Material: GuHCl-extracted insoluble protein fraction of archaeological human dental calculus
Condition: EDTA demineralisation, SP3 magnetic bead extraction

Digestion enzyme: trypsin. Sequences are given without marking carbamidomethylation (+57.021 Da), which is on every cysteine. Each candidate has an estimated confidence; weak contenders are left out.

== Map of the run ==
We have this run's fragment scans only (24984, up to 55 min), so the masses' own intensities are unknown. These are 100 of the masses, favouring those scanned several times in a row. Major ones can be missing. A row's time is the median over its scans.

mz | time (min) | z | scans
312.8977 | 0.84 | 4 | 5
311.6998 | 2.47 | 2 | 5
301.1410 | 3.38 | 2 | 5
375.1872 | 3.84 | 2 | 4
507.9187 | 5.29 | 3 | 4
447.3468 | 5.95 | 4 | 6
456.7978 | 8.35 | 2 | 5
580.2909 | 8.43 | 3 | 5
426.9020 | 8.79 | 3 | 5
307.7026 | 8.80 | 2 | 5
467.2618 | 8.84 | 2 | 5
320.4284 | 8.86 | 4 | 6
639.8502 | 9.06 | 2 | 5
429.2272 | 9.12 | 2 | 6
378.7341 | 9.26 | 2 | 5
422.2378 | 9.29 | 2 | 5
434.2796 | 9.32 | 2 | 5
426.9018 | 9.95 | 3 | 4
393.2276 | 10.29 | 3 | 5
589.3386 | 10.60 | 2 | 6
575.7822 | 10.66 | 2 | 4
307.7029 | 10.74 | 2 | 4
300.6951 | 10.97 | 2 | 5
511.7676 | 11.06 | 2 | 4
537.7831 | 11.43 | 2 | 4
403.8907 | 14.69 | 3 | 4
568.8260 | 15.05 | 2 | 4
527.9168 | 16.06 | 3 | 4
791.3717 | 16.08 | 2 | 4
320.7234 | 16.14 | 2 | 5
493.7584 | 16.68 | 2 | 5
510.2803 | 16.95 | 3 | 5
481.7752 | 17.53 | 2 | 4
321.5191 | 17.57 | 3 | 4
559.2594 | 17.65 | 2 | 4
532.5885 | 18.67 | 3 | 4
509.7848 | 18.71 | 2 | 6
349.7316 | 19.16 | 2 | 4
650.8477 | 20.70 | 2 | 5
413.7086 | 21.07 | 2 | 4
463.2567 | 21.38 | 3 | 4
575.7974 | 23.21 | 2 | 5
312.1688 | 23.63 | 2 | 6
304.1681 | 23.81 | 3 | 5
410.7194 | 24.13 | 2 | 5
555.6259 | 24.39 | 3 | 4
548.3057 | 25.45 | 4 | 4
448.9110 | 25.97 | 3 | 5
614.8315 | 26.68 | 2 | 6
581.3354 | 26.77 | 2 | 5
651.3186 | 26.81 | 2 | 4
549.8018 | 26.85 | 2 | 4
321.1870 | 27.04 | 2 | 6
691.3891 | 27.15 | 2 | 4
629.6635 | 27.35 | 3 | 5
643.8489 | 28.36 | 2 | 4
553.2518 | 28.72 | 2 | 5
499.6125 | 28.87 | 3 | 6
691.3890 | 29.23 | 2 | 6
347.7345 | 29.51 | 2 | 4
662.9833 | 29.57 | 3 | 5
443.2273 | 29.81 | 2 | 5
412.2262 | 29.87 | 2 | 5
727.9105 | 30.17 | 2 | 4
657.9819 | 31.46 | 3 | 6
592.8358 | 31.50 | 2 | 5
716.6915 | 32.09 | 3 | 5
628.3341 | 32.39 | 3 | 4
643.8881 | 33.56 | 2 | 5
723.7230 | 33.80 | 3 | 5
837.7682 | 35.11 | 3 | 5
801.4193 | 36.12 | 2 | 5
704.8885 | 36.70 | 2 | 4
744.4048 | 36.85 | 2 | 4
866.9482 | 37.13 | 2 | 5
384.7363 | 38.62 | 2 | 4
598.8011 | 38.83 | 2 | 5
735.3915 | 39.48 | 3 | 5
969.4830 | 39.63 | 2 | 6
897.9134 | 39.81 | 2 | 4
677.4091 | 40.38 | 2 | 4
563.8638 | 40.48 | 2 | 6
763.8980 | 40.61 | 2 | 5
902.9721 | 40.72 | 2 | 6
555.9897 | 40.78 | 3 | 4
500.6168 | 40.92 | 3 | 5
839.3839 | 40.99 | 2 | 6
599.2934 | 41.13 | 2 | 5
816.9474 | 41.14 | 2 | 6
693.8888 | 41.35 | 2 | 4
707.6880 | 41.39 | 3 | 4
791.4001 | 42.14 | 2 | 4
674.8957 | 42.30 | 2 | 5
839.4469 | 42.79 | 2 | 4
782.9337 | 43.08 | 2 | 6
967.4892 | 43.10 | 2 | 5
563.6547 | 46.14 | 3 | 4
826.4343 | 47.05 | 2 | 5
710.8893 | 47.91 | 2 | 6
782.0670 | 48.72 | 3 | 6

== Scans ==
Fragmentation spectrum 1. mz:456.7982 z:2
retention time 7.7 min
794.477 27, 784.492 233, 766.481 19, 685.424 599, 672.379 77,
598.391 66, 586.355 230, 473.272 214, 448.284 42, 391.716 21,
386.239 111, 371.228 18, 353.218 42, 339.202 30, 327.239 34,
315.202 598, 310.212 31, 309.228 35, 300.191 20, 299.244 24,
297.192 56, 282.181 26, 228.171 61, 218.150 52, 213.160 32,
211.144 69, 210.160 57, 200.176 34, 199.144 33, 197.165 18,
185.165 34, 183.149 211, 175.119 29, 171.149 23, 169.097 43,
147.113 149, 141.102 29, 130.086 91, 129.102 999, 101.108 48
Assignment: KVVISAPAK (0.99)
Fragment matches:
794.477 27 [unassigned], 784.492 233 [y8], 766.481 19 [b8], 685.424 599 [y7], 672.379 77 [unassigned],
598.391 66 [b6], 586.355 230 [y6], 473.272 214 [y5], 448.284 42 [precursor-NH3++], 391.716 21 [unassigned],
386.239 111 [y4], 371.228 18 [internal VISA], 353.218 42 [unassigned], 339.202 30 [unassigned], 327.239 34 [b3],
315.202 598 [y3], 310.212 31 [b3-NH3], 309.228 35 [b3-H2O], 300.191 20 [internal VIS], 299.244 24 [a3],
297.192 56 [y3-H2O], 282.181 26 [internal VIS-H2O], 228.171 61 [b2], 218.150 52 [y2], 213.160 32 [internal VI],
211.144 69 [b2-NH3], 210.160 57 [b2-H2O], 200.176 34 [a2], 199.144 33 [internal VV], 197.165 18 [unassigned],
185.165 34 [internal VI-CO], 183.149 211 [unassigned], 175.119 29 [unassigned], 171.149 23 [internal VV-CO], 169.097 43 [internal AP],
147.113 149 [y1], 141.102 29 [internal AP-CO], 130.086 91 [y1-NH3], 129.102 999 [y1-H2O], 101.108 48 [a1]

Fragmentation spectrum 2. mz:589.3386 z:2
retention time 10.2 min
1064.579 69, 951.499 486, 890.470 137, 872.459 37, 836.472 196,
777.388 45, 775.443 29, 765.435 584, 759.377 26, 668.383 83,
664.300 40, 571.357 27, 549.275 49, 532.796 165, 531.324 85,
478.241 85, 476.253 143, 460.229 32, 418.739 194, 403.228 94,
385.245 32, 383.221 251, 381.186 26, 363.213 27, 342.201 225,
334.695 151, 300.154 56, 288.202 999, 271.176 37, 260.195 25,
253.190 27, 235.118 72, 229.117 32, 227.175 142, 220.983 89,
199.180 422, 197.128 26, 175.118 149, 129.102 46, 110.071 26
Assignment: ILDAPHKDLR (0.99)
Fragment matches:
1064.579 69 [y9], 951.499 486 [y8], 890.470 137 [b8], 872.459 37 [b8-H2O], 836.472 196 [y7],
777.388 45 [unassigned], 775.443 29 [b7], 765.435 584 [y6], 759.377 26 [unassigned], 668.383 83 [y5],
664.300 40 [unassigned], 571.357 27 [unassigned], 549.275 49 [unassigned], 532.796 165 [y9++], 531.324 85 [y4],
478.241 85 [internal PHKD], 476.253 143 [y8++], 460.229 32 [unassigned], 418.739 194 [y7++], 403.228 94 [y3],
385.245 32 [unassigned], 383.221 251 [y6++], 381.186 26 [internal HKD], 363.213 27 [internal PHK], 342.201 225 [b3],
334.695 151 [y5++], 300.154 56 [internal LDA], 288.202 999 [y2], 271.176 37 [y2-NH3], 260.195 25 [unassigned],
253.190 27 [unassigned], 235.118 72 [internal PH], 229.117 32 [internal LD], 227.175 142 [b2], 220.983 89 [unassigned],
199.180 422 [a2], 197.128 26 [unassigned], 175.118 149 [y1], 129.102 46 [unassigned], 110.071 26 [imm. H]

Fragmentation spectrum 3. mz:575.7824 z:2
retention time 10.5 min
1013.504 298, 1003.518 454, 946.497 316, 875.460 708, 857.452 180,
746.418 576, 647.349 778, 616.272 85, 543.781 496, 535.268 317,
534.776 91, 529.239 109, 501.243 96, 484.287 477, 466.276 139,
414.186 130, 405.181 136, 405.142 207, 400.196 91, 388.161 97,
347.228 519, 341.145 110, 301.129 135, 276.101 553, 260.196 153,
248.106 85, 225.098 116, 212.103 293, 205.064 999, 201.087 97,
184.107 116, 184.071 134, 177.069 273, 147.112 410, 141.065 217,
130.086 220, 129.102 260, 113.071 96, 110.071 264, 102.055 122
Assignment: M[Oxidation]GAEVYHSLK (0.99)
Fragment matches:
1013.504 298 [unassigned], 1003.518 454 [y9], 946.497 316 [y8], 875.460 708 [y7], 857.452 180 [y7-H2O],
746.418 576 [y6], 647.349 778 [y5], 616.272 85 [unassigned], 543.781 496 [precursor-CH4SO++], 535.268 317 [unassigned],
534.776 91 [unassigned], 529.239 109 [internal EVYH], 501.243 96 [internal YHSL], 484.287 477 [y4], 466.276 139 [y4-H2O],
414.186 130 [unassigned], 405.181 136 [unassigned], 405.142 207 [b4], 400.196 91 [internal VYH], 388.161 97 [internal YHS],
347.228 519 [y3], 341.145 110 [b4-CH4SO], 301.129 135 [internal YH], 276.101 553 [b3], 260.196 153 [y2],
248.106 85 [a3], 225.098 116 [internal HS], 212.103 293 [b3-CH4SO], 205.064 999 [b2], 201.087 97 [internal AE],
184.107 116 [unassigned], 184.071 134 [unassigned], 177.069 273 [a2], 147.112 410 [y1], 141.065 217 [b2-CH4SO],
130.086 220 [y1-NH3], 129.102 260 [y1-H2O], 113.071 96 [unassigned], 110.071 264 [imm. H], 102.055 122 [imm. E]

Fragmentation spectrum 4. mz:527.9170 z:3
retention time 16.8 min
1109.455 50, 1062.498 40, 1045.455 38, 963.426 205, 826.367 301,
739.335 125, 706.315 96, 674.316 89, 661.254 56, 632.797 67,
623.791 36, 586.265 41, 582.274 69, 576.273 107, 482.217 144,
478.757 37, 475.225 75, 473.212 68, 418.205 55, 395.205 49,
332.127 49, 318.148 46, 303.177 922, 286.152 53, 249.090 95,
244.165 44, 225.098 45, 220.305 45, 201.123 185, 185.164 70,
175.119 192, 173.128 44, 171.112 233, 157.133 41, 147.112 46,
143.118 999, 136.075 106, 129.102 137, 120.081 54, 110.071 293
Assignment: GIM[Oxidation]TTVHSYTGDQR (0.99)
Fragment matches:
1109.455 50 [unassigned], 1062.498 40 [y9], 1045.455 38 [unassigned], 963.426 205 [y8], 826.367 301 [y7],
739.335 125 [y6], 706.315 96 [y12++], 674.316 89 [y12-CH4SO++], 661.254 56 [unassigned], 632.797 67 [y11++],
623.791 36 [y11-H2O++], 586.265 41 [unassigned], 582.274 69 [y10++], 576.273 107 [y5], 482.217 144 [y8++],
478.757 37 [unassigned], 475.225 75 [y4], 473.212 68 [y8-H2O++], 418.205 55 [y3], 395.205 49 [unassigned],
332.127 49 [unassigned], 318.148 46 [b3], 303.177 922 [y2], 286.152 53 [y2-NH3], 249.090 95 [internal M[Oxidation]T],
244.165 44 [unassigned], 225.098 45 [internal HS], 220.305 45 [unassigned], 201.123 185 [internal TV], 185.164 70 [unassigned],
175.119 192 [y1], 173.128 44 [internal TV-CO], 171.112 233 [b2], 157.133 41 [unassigned], 147.112 46 [unassigned],
143.118 999 [a2], 136.075 106 [imm. Y], 129.102 137 [unassigned], 120.081 54 [unassigned], 110.071 293 [imm. H]

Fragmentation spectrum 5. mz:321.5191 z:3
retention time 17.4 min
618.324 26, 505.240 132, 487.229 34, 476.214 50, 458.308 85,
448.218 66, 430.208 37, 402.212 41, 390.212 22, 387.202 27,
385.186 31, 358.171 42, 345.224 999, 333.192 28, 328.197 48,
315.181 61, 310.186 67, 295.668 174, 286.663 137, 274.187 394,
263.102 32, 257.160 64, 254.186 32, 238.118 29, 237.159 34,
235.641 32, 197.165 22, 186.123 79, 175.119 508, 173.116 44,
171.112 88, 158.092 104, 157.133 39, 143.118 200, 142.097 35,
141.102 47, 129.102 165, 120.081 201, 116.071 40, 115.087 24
Assignment: GKFDGLAVR (0.99)
Fragment matches:
618.324 26 [b6], 505.240 132 [b5], 487.229 34 [b5-H2O], 476.214 50 [unassigned], 458.308 85 [y4],
448.218 66 [b4], 430.208 37 [b4-H2O], 402.212 41 [unassigned], 390.212 22 [unassigned], 387.202 27 [unassigned],
385.186 31 [unassigned], 358.171 42 [unassigned], 345.224 999 [y3], 333.192 28 [b3], 328.197 48 [y3-NH3],
315.181 61 [b3-H2O], 310.186 67 [unassigned], 295.668 174 [unassigned], 286.663 137 [unassigned], 274.187 394 [y2],
263.102 32 [internal FD], 257.160 64 [y2-NH3], 254.186 32 [unassigned], 238.118 29 [unassigned], 237.159 34 [unassigned],
235.641 32 [unassigned], 197.165 22 [unassigned], 186.123 79 [b2], 175.119 508 [y1], 173.116 44 [y3++],
171.112 88 [internal GL], 158.092 104 [y1-NH3], 157.133 39 [unassigned], 143.118 200 [internal GL-CO], 142.097 35 [unassigned],
141.102 47 [unassigned], 129.102 165 [unassigned], 120.081 201 [imm. F], 116.071 40 [unassigned], 115.087 24 [unassigned]

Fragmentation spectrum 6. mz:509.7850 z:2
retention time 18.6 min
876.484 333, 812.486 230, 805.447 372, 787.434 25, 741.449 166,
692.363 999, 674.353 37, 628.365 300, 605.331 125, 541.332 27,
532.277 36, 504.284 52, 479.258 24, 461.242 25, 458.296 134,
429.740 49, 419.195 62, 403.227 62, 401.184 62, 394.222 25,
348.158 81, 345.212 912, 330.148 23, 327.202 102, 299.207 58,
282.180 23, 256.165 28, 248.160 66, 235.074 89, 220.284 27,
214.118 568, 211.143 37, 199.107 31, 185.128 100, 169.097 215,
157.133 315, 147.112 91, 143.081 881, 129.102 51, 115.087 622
Assignment: AAALSM[Oxidation]IPTK (0.99)
Fragment matches:
876.484 333 [y8], 812.486 230 [y8-CH4SO], 805.447 372 [y7], 787.434 25 [y7-H2O], 741.449 166 [y7-CH4SO],
692.363 999 [y6], 674.353 37 [b7], 628.365 300 [y6-CH4SO], 605.331 125 [y5], 541.332 27 [y5-CH4SO],
532.277 36 [unassigned], 504.284 52 [unassigned], 479.258 24 [unassigned], 461.242 25 [internal LSM[Oxidation]I], 458.296 134 [y4],
429.740 49 [y8-H2O++], 419.195 62 [internal ALSM[Oxidation]], 403.227 62 [y7++], 401.184 62 [unassigned], 394.222 25 [y7-H2O++],
348.158 81 [internal LSM[Oxidation]], 345.212 912 [y3], 330.148 23 [internal LSM[Oxidation]-H2O], 327.202 102 [b4], 299.207 58 [a4],
282.180 23 [unassigned], 256.165 28 [internal AAL], 248.160 66 [y2], 235.074 89 [internal SM[Oxidation]], 220.284 27 [unassigned],
214.118 568 [b3], 211.143 37 [internal IP], 199.107 31 [internal PT], 185.128 100 [internal AL], 169.097 215 [unassigned],
157.133 315 [internal AL-CO], 147.112 91 [y1], 143.081 881 [b2], 129.102 51 [y1-H2O], 115.087 622 [a2]

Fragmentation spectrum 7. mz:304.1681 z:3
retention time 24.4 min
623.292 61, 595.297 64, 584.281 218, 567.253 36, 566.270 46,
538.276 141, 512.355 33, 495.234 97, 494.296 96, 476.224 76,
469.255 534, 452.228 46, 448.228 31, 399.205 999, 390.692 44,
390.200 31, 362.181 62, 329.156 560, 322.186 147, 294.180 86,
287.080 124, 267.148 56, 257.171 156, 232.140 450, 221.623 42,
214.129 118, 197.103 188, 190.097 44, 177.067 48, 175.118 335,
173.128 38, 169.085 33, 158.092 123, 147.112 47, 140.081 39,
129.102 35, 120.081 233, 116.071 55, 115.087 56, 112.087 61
Assignment: IGRN[Deamidated]FFR (0.99)
Fragment matches:
623.292 61 [unassigned], 595.297 64 [unassigned], 584.281 218 [y4], 567.253 36 [y4-NH3], 566.270 46 [y4-H2O],
538.276 141 [unassigned], 512.355 33 [unassigned], 495.234 97 [unassigned], 494.296 96 [unassigned], 476.224 76 [internal GRN[Deamidated]F],
469.255 534 [y3], 452.228 46 [y3-NH3], 448.228 31 [unassigned], 399.205 999 [y6++], 390.692 44 [y6-NH3++],
390.200 31 [unassigned], 362.181 62 [y5-NH3++], 329.156 560 [internal GRN[Deamidated]], 322.186 147 [y2], 294.180 86 [unassigned],
287.080 124 [unassigned], 267.148 56 [unassigned], 257.171 156 [unassigned], 232.140 450 [unassigned], 221.623 42 [b4++],
214.129 118 [internal GR], 197.103 188 [unassigned], 190.097 44 [unassigned], 177.067 48 [unassigned], 175.118 335 [y1],
173.128 38 [unassigned], 169.085 33 [unassigned], 158.092 123 [y1-NH3], 147.112 47 [unassigned], 140.081 39 [unassigned],
129.102 35 [unassigned], 120.081 233 [imm. F], 116.071 55 [unassigned], 115.087 56 [unassigned], 112.087 61 [imm. R-NH3]

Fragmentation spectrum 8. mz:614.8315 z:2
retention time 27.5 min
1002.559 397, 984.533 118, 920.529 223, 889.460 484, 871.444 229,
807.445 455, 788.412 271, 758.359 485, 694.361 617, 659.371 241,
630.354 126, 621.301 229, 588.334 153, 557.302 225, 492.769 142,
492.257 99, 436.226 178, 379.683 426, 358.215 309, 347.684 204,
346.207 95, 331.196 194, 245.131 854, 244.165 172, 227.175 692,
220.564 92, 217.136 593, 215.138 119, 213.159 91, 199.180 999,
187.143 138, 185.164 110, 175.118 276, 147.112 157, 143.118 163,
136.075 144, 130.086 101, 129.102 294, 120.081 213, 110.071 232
Assignment: MLIIHEIM[Oxidation]GR (0.99)
Fragment matches:
1002.559 397 [unassigned], 984.533 118 [y8], 920.529 223 [y8-CH4SO], 889.460 484 [unassigned], 871.444 229 [y7],
807.445 455 [y7-CH4SO], 788.412 271 [unassigned], 758.359 485 [y6], 694.361 617 [y6-CH4SO], 659.371 241 [unassigned],
630.354 126 [unassigned], 621.301 229 [y5], 588.334 153 [unassigned], 557.302 225 [y5-CH4SO], 492.769 142 [y8++],
492.257 99 [y4], 436.226 178 [y7++], 379.683 426 [y6++], 358.215 309 [b3], 347.684 204 [y6-CH4SO++],
346.207 95 [unassigned], 331.196 194 [unassigned], 245.131 854 [b2], 244.165 172 [unassigned], 227.175 692 [unassigned],
220.564 92 [unassigned], 217.136 593 [a2], 215.138 119 [unassigned], 213.159 91 [unassigned], 199.180 999 [unassigned],
187.143 138 [unassigned], 185.164 110 [unassigned], 175.118 276 [y1], 147.112 157 [unassigned], 143.118 163 [unassigned],
136.075 144 [unassigned], 130.086 101 [unassigned], 129.102 294 [unassigned], 120.081 213 [unassigned], 110.071 232 [imm. H]

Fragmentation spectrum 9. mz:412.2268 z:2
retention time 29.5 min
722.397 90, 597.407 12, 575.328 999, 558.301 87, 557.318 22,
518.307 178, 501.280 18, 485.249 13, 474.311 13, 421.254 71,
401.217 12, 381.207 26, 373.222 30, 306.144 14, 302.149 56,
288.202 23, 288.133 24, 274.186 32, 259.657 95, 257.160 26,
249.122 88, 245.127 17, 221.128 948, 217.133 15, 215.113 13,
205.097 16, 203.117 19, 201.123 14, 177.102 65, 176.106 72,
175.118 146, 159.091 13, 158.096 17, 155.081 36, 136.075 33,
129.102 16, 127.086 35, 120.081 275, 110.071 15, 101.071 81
Assignment: TFGPFVR (0.99)
Fragment matches:
722.397 90 [y6], 597.407 12 [unassigned], 575.328 999 [y5], 558.301 87 [y5-NH3], 557.318 22 [unassigned],
518.307 178 [y4], 501.280 18 [y4-NH3], 485.249 13 [unassigned], 474.311 13 [unassigned], 421.254 71 [y3],
401.217 12 [internal GPFV], 381.207 26 [unassigned], 373.222 30 [unassigned], 306.144 14 [b3], 302.149 56 [internal FGP],
288.202 23 [unassigned], 288.133 24 [b3-H2O], 274.186 32 [y2], 259.657 95 [y4++], 257.160 26 [y2-NH3],
249.122 88 [b2], 245.127 17 [internal PF], 221.128 948 [a2], 217.133 15 [internal PF-CO], 215.113 13 [unassigned],
205.097 16 [internal FG], 203.117 19 [unassigned], 201.123 14 [unassigned], 177.102 65 [internal FG-CO], 176.106 72 [unassigned],
175.118 146 [y1], 159.091 13 [unassigned], 158.096 17 [unassigned], 155.081 36 [internal GP], 136.075 33 [unassigned],
129.102 16 [unassigned], 127.086 35 [internal GP-CO], 120.081 275 [imm. F], 110.071 15 [unassigned], 101.071 81 [unassigned]

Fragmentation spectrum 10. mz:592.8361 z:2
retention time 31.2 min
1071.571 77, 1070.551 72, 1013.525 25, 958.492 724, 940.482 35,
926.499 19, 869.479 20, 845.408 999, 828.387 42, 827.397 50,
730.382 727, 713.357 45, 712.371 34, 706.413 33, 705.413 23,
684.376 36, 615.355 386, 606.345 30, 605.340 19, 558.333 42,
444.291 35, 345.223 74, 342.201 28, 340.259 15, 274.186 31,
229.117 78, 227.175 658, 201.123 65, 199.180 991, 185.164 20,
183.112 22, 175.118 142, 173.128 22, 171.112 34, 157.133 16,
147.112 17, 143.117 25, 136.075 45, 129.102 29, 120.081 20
Assignment: LLIDDGNVAVR (0.99)
Fragment matches:
1071.571 77 [y10], 1070.551 72 [unassigned], 1013.525 25 [unassigned], 958.492 724 [y9], 940.482 35 [y9-H2O],
926.499 19 [unassigned], 869.479 20 [unassigned], 845.408 999 [y8], 828.387 42 [y8-NH3], 827.397 50 [y8-H2O],
730.382 727 [y7], 713.357 45 [y7-NH3], 712.371 34 [y7-H2O], 706.413 33 [unassigned], 705.413 23 [unassigned],
684.376 36 [unassigned], 615.355 386 [y6], 606.345 30 [unassigned], 605.340 19 [unassigned], 558.333 42 [y5],
444.291 35 [y4], 345.223 74 [y3], 342.201 28 [internal LID], 340.259 15 [b3], 274.186 31 [y2],
229.117 78 [internal ID], 227.175 658 [b2], 201.123 65 [internal ID-CO], 199.180 991 [a2], 185.164 20 [unassigned],
183.112 22 [unassigned], 175.118 142 [y1], 173.128 22 [unassigned], 171.112 34 [internal VA], 157.133 16 [unassigned],
147.112 17 [unassigned], 143.117 25 [internal VA-CO], 136.075 45 [unassigned], 129.102 29 [unassigned], 120.081 20 [unassigned]

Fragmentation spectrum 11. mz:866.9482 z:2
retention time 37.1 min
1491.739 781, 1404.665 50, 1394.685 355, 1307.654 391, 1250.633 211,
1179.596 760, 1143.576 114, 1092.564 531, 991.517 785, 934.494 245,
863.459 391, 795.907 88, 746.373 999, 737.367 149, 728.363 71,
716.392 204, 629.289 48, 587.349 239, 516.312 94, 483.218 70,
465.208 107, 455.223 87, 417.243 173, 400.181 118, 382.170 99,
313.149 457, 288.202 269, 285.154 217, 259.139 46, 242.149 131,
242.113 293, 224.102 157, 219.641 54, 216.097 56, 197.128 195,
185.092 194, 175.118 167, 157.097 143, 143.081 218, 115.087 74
Assignment: AAVPSGASTGAFEAVELR (0.99)
Fragment matches:
1491.739 781 [y15], 1404.665 50 [unassigned], 1394.685 355 [y14], 1307.654 391 [y13], 1250.633 211 [y12],
1179.596 760 [y11], 1143.576 114 [unassigned], 1092.564 531 [y10], 991.517 785 [y9], 934.494 245 [y8],
863.459 391 [y7], 795.907 88 [y16++], 746.373 999 [y15++], 737.367 149 [y15-H2O++], 728.363 71 [unassigned],
716.392 204 [y6], 629.289 48 [unassigned], 587.349 239 [y5], 516.312 94 [y4], 483.218 70 [unassigned],
465.208 107 [unassigned], 455.223 87 [unassigned], 417.243 173 [y3], 400.181 118 [internal PSGAS], 382.170 99 [unassigned],
313.149 457 [internal PSGA], 288.202 269 [y2], 285.154 217 [unassigned], 259.139 46 [unassigned], 242.149 131 [b3],
242.113 293 [internal PSG], 224.102 157 [internal PSG-H2O], 219.641 54 [unassigned], 216.097 56 [internal SGA], 197.128 195 [internal VP],
185.092 194 [internal PS], 175.118 167 [y1], 157.097 143 [internal PS-CO], 143.081 218 [b2], 115.087 74 [a2]

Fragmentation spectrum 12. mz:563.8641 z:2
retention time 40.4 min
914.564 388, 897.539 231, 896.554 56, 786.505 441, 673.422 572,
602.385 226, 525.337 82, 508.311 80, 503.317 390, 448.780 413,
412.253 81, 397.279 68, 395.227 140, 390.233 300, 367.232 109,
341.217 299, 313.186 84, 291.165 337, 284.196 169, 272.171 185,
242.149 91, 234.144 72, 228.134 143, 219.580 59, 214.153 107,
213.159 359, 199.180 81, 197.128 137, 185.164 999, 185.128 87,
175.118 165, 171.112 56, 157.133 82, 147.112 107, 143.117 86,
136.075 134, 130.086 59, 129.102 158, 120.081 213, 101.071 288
Assignment: LVQLAVLVGSK (0.99)
Fragment matches:
914.564 388 [y9], 897.539 231 [y9-NH3], 896.554 56 [y9-H2O], 786.505 441 [y8], 673.422 572 [y7],
602.385 226 [y6], 525.337 82 [b5], 508.311 80 [b5-NH3], 503.317 390 [y5], 448.780 413 [y9-H2O++],
412.253 81 [internal VQLA], 397.279 68 [internal LAVL], 395.227 140 [unassigned], 390.233 300 [y4], 367.232 109 [unassigned],
341.217 299 [b3], 313.186 84 [internal QLA], 291.165 337 [y3], 284.196 169 [internal LAV], 272.171 185 [unassigned],
242.149 91 [internal QL], 234.144 72 [y2], 228.134 143 [internal VQ], 219.580 59 [unassigned], 214.153 107 [internal QL-CO],
213.159 359 [b2], 199.180 81 [unassigned], 197.128 137 [unassigned], 185.164 999 [a2], 185.128 87 [internal LA],
175.118 165 [unassigned], 171.112 56 [internal AV], 157.133 82 [internal LA-CO], 147.112 107 [y1], 143.117 86 [internal AV-CO],
136.075 134 [unassigned], 130.086 59 [y1-NH3], 129.102 158 [y1-H2O], 120.081 213 [unassigned], 101.071 288 [imm. Q]

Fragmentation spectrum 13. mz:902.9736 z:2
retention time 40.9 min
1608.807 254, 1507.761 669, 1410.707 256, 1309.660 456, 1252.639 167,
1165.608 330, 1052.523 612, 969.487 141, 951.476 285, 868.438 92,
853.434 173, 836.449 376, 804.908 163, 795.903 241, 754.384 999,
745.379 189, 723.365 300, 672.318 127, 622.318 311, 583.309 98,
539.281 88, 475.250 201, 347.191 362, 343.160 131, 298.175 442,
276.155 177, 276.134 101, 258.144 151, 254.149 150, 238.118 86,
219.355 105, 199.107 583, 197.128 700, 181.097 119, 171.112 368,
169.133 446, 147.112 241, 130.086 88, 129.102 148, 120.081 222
Assignment: VPTPTGSLTDLTFQAEK (0.99)
Fragment matches:
1608.807 254 [y15], 1507.761 669 [y14], 1410.707 256 [y13], 1309.660 456 [y12], 1252.639 167 [y11],
1165.608 330 [y10], 1052.523 612 [y9], 969.487 141 [b10], 951.476 285 [y8], 868.438 92 [unassigned],
853.434 173 [y16++], 836.449 376 [y7], 804.908 163 [y15++], 795.903 241 [y15-H2O++], 754.384 999 [y14++],
745.379 189 [y14-H2O++], 723.365 300 [y6], 672.318 127 [unassigned], 622.318 311 [y5], 583.309 98 [y10++],
539.281 88 [unassigned], 475.250 201 [y4], 347.191 362 [y3], 343.160 131 [internal PTGS], 298.175 442 [b3],
276.155 177 [y2], 276.134 101 [internal FQ], 258.144 151 [y2-H2O], 254.149 150 [unassigned], 238.118 86 [unassigned],
219.355 105 [unassigned], 199.107 583 [internal PT], 197.128 700 [b2], 181.097 119 [internal PT-H2O], 171.112 368 [internal PT-CO],
169.133 446 [a2], 147.112 241 [y1], 130.086 88 [y1-NH3], 129.102 148 [y1-H2O], 120.081 222 [imm. F]

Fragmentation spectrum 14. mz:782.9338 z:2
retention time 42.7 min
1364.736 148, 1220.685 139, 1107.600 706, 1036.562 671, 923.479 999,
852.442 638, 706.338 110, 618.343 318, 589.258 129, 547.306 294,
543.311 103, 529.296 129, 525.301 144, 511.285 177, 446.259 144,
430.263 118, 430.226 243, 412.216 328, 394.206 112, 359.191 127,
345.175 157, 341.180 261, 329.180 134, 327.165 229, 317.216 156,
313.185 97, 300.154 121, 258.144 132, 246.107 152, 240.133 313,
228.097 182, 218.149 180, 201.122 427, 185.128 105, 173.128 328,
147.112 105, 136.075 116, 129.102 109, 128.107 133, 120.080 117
Assignment: VTGSLALAAYATEVAK (0.99)
Fragment matches:
1364.736 148 [y14], 1220.685 139 [y12], 1107.600 706 [y11], 1036.562 671 [y10], 923.479 999 [y9],
852.442 638 [y8], 706.338 110 [unassigned], 618.343 318 [y6], 589.258 129 [unassigned], 547.306 294 [y5],
543.311 103 [unassigned], 529.296 129 [b6], 525.301 144 [unassigned], 511.285 177 [b6-H2O], 446.259 144 [y4],
430.263 118 [unassigned], 430.226 243 [unassigned], 412.216 328 [unassigned], 394.206 112 [unassigned], 359.191 127 [internal TGSL],
345.175 157 [b4], 341.180 261 [unassigned], 329.180 134 [internal GSLA], 327.165 229 [b4-H2O], 317.216 156 [y3],
313.185 97 [unassigned], 300.154 121 [internal EVA], 258.144 132 [b3], 246.107 152 [internal TGS], 240.133 313 [b3-H2O],
228.097 182 [internal TGS-H2O], 218.149 180 [y2], 201.122 427 [b2], 185.128 105 [internal LA], 173.128 328 [a2],
147.112 105 [y1], 136.075 116 [imm. Y], 129.102 109 [y1-H2O], 128.107 133 [unassigned], 120.080 117 [unassigned]

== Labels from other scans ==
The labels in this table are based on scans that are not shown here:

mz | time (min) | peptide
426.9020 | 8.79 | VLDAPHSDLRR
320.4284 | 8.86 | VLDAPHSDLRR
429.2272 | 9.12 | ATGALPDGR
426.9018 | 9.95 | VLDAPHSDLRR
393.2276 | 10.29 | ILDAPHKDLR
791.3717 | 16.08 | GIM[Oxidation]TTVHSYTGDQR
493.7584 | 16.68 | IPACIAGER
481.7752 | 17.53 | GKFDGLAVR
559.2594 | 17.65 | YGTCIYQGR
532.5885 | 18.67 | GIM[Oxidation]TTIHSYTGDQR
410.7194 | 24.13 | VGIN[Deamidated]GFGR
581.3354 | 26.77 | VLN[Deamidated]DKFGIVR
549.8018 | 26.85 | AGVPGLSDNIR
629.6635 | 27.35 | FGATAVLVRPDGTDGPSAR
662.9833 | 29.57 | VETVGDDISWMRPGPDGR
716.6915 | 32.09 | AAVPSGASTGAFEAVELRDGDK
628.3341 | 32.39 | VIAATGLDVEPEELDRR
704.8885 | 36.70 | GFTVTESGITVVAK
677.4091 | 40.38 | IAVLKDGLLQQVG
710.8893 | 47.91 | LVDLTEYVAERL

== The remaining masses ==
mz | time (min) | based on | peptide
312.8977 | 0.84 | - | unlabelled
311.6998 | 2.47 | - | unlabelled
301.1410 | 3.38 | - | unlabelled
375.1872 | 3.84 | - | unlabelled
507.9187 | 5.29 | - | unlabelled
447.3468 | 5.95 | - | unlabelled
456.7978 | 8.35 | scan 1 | KVVISAPAK
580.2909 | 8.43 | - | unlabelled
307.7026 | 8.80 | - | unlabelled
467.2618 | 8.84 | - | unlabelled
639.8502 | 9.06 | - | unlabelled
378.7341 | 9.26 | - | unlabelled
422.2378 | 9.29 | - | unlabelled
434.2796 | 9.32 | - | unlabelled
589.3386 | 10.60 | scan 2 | ILDAPHKDLR
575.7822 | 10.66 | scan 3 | M[Oxidation]GAEVYHSLK
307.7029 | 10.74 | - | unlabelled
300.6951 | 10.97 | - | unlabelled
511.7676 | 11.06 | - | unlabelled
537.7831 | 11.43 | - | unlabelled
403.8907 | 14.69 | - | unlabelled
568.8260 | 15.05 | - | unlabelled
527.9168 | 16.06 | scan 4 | GIM[Oxidation]TTVHSYTGDQR
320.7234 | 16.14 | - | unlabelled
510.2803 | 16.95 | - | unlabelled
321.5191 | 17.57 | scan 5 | GKFDGLAVR
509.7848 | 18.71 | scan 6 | AAALSM[Oxidation]IPTK
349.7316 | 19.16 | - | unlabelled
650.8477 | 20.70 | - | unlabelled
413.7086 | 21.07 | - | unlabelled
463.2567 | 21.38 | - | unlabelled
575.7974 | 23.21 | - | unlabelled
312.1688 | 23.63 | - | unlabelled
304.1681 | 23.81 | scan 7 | IGRN[Deamidated]FFR
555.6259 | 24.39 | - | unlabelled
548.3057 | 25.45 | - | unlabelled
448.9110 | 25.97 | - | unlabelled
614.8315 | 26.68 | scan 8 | MLIIHEIM[Oxidation]GR
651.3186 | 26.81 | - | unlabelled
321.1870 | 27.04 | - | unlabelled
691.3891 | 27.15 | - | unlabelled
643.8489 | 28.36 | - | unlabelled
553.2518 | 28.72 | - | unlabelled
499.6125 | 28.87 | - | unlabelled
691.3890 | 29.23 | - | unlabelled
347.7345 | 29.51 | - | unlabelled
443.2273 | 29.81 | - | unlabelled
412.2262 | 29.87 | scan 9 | TFGPFVR
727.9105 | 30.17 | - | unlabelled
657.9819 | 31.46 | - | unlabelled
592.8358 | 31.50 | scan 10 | LLIDDGNVAVR
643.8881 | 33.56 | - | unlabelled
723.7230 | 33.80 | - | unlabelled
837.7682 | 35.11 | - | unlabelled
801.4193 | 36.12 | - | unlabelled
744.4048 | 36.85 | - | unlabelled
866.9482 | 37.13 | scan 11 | AAVPSGASTGAFEAVELR
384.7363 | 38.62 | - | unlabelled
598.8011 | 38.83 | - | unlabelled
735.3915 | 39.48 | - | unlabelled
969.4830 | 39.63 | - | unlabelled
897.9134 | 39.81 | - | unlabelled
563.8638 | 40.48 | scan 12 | LVQLAVLVGSK
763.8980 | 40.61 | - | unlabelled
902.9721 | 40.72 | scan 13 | VPTPTGSLTDLTFQAEK
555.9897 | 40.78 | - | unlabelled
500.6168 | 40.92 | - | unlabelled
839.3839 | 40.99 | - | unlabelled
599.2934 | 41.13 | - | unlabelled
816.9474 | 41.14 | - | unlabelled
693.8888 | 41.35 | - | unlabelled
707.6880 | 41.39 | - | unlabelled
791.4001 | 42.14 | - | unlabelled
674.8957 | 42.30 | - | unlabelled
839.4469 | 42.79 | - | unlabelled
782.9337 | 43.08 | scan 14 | VTGSLALAAYATEVAK
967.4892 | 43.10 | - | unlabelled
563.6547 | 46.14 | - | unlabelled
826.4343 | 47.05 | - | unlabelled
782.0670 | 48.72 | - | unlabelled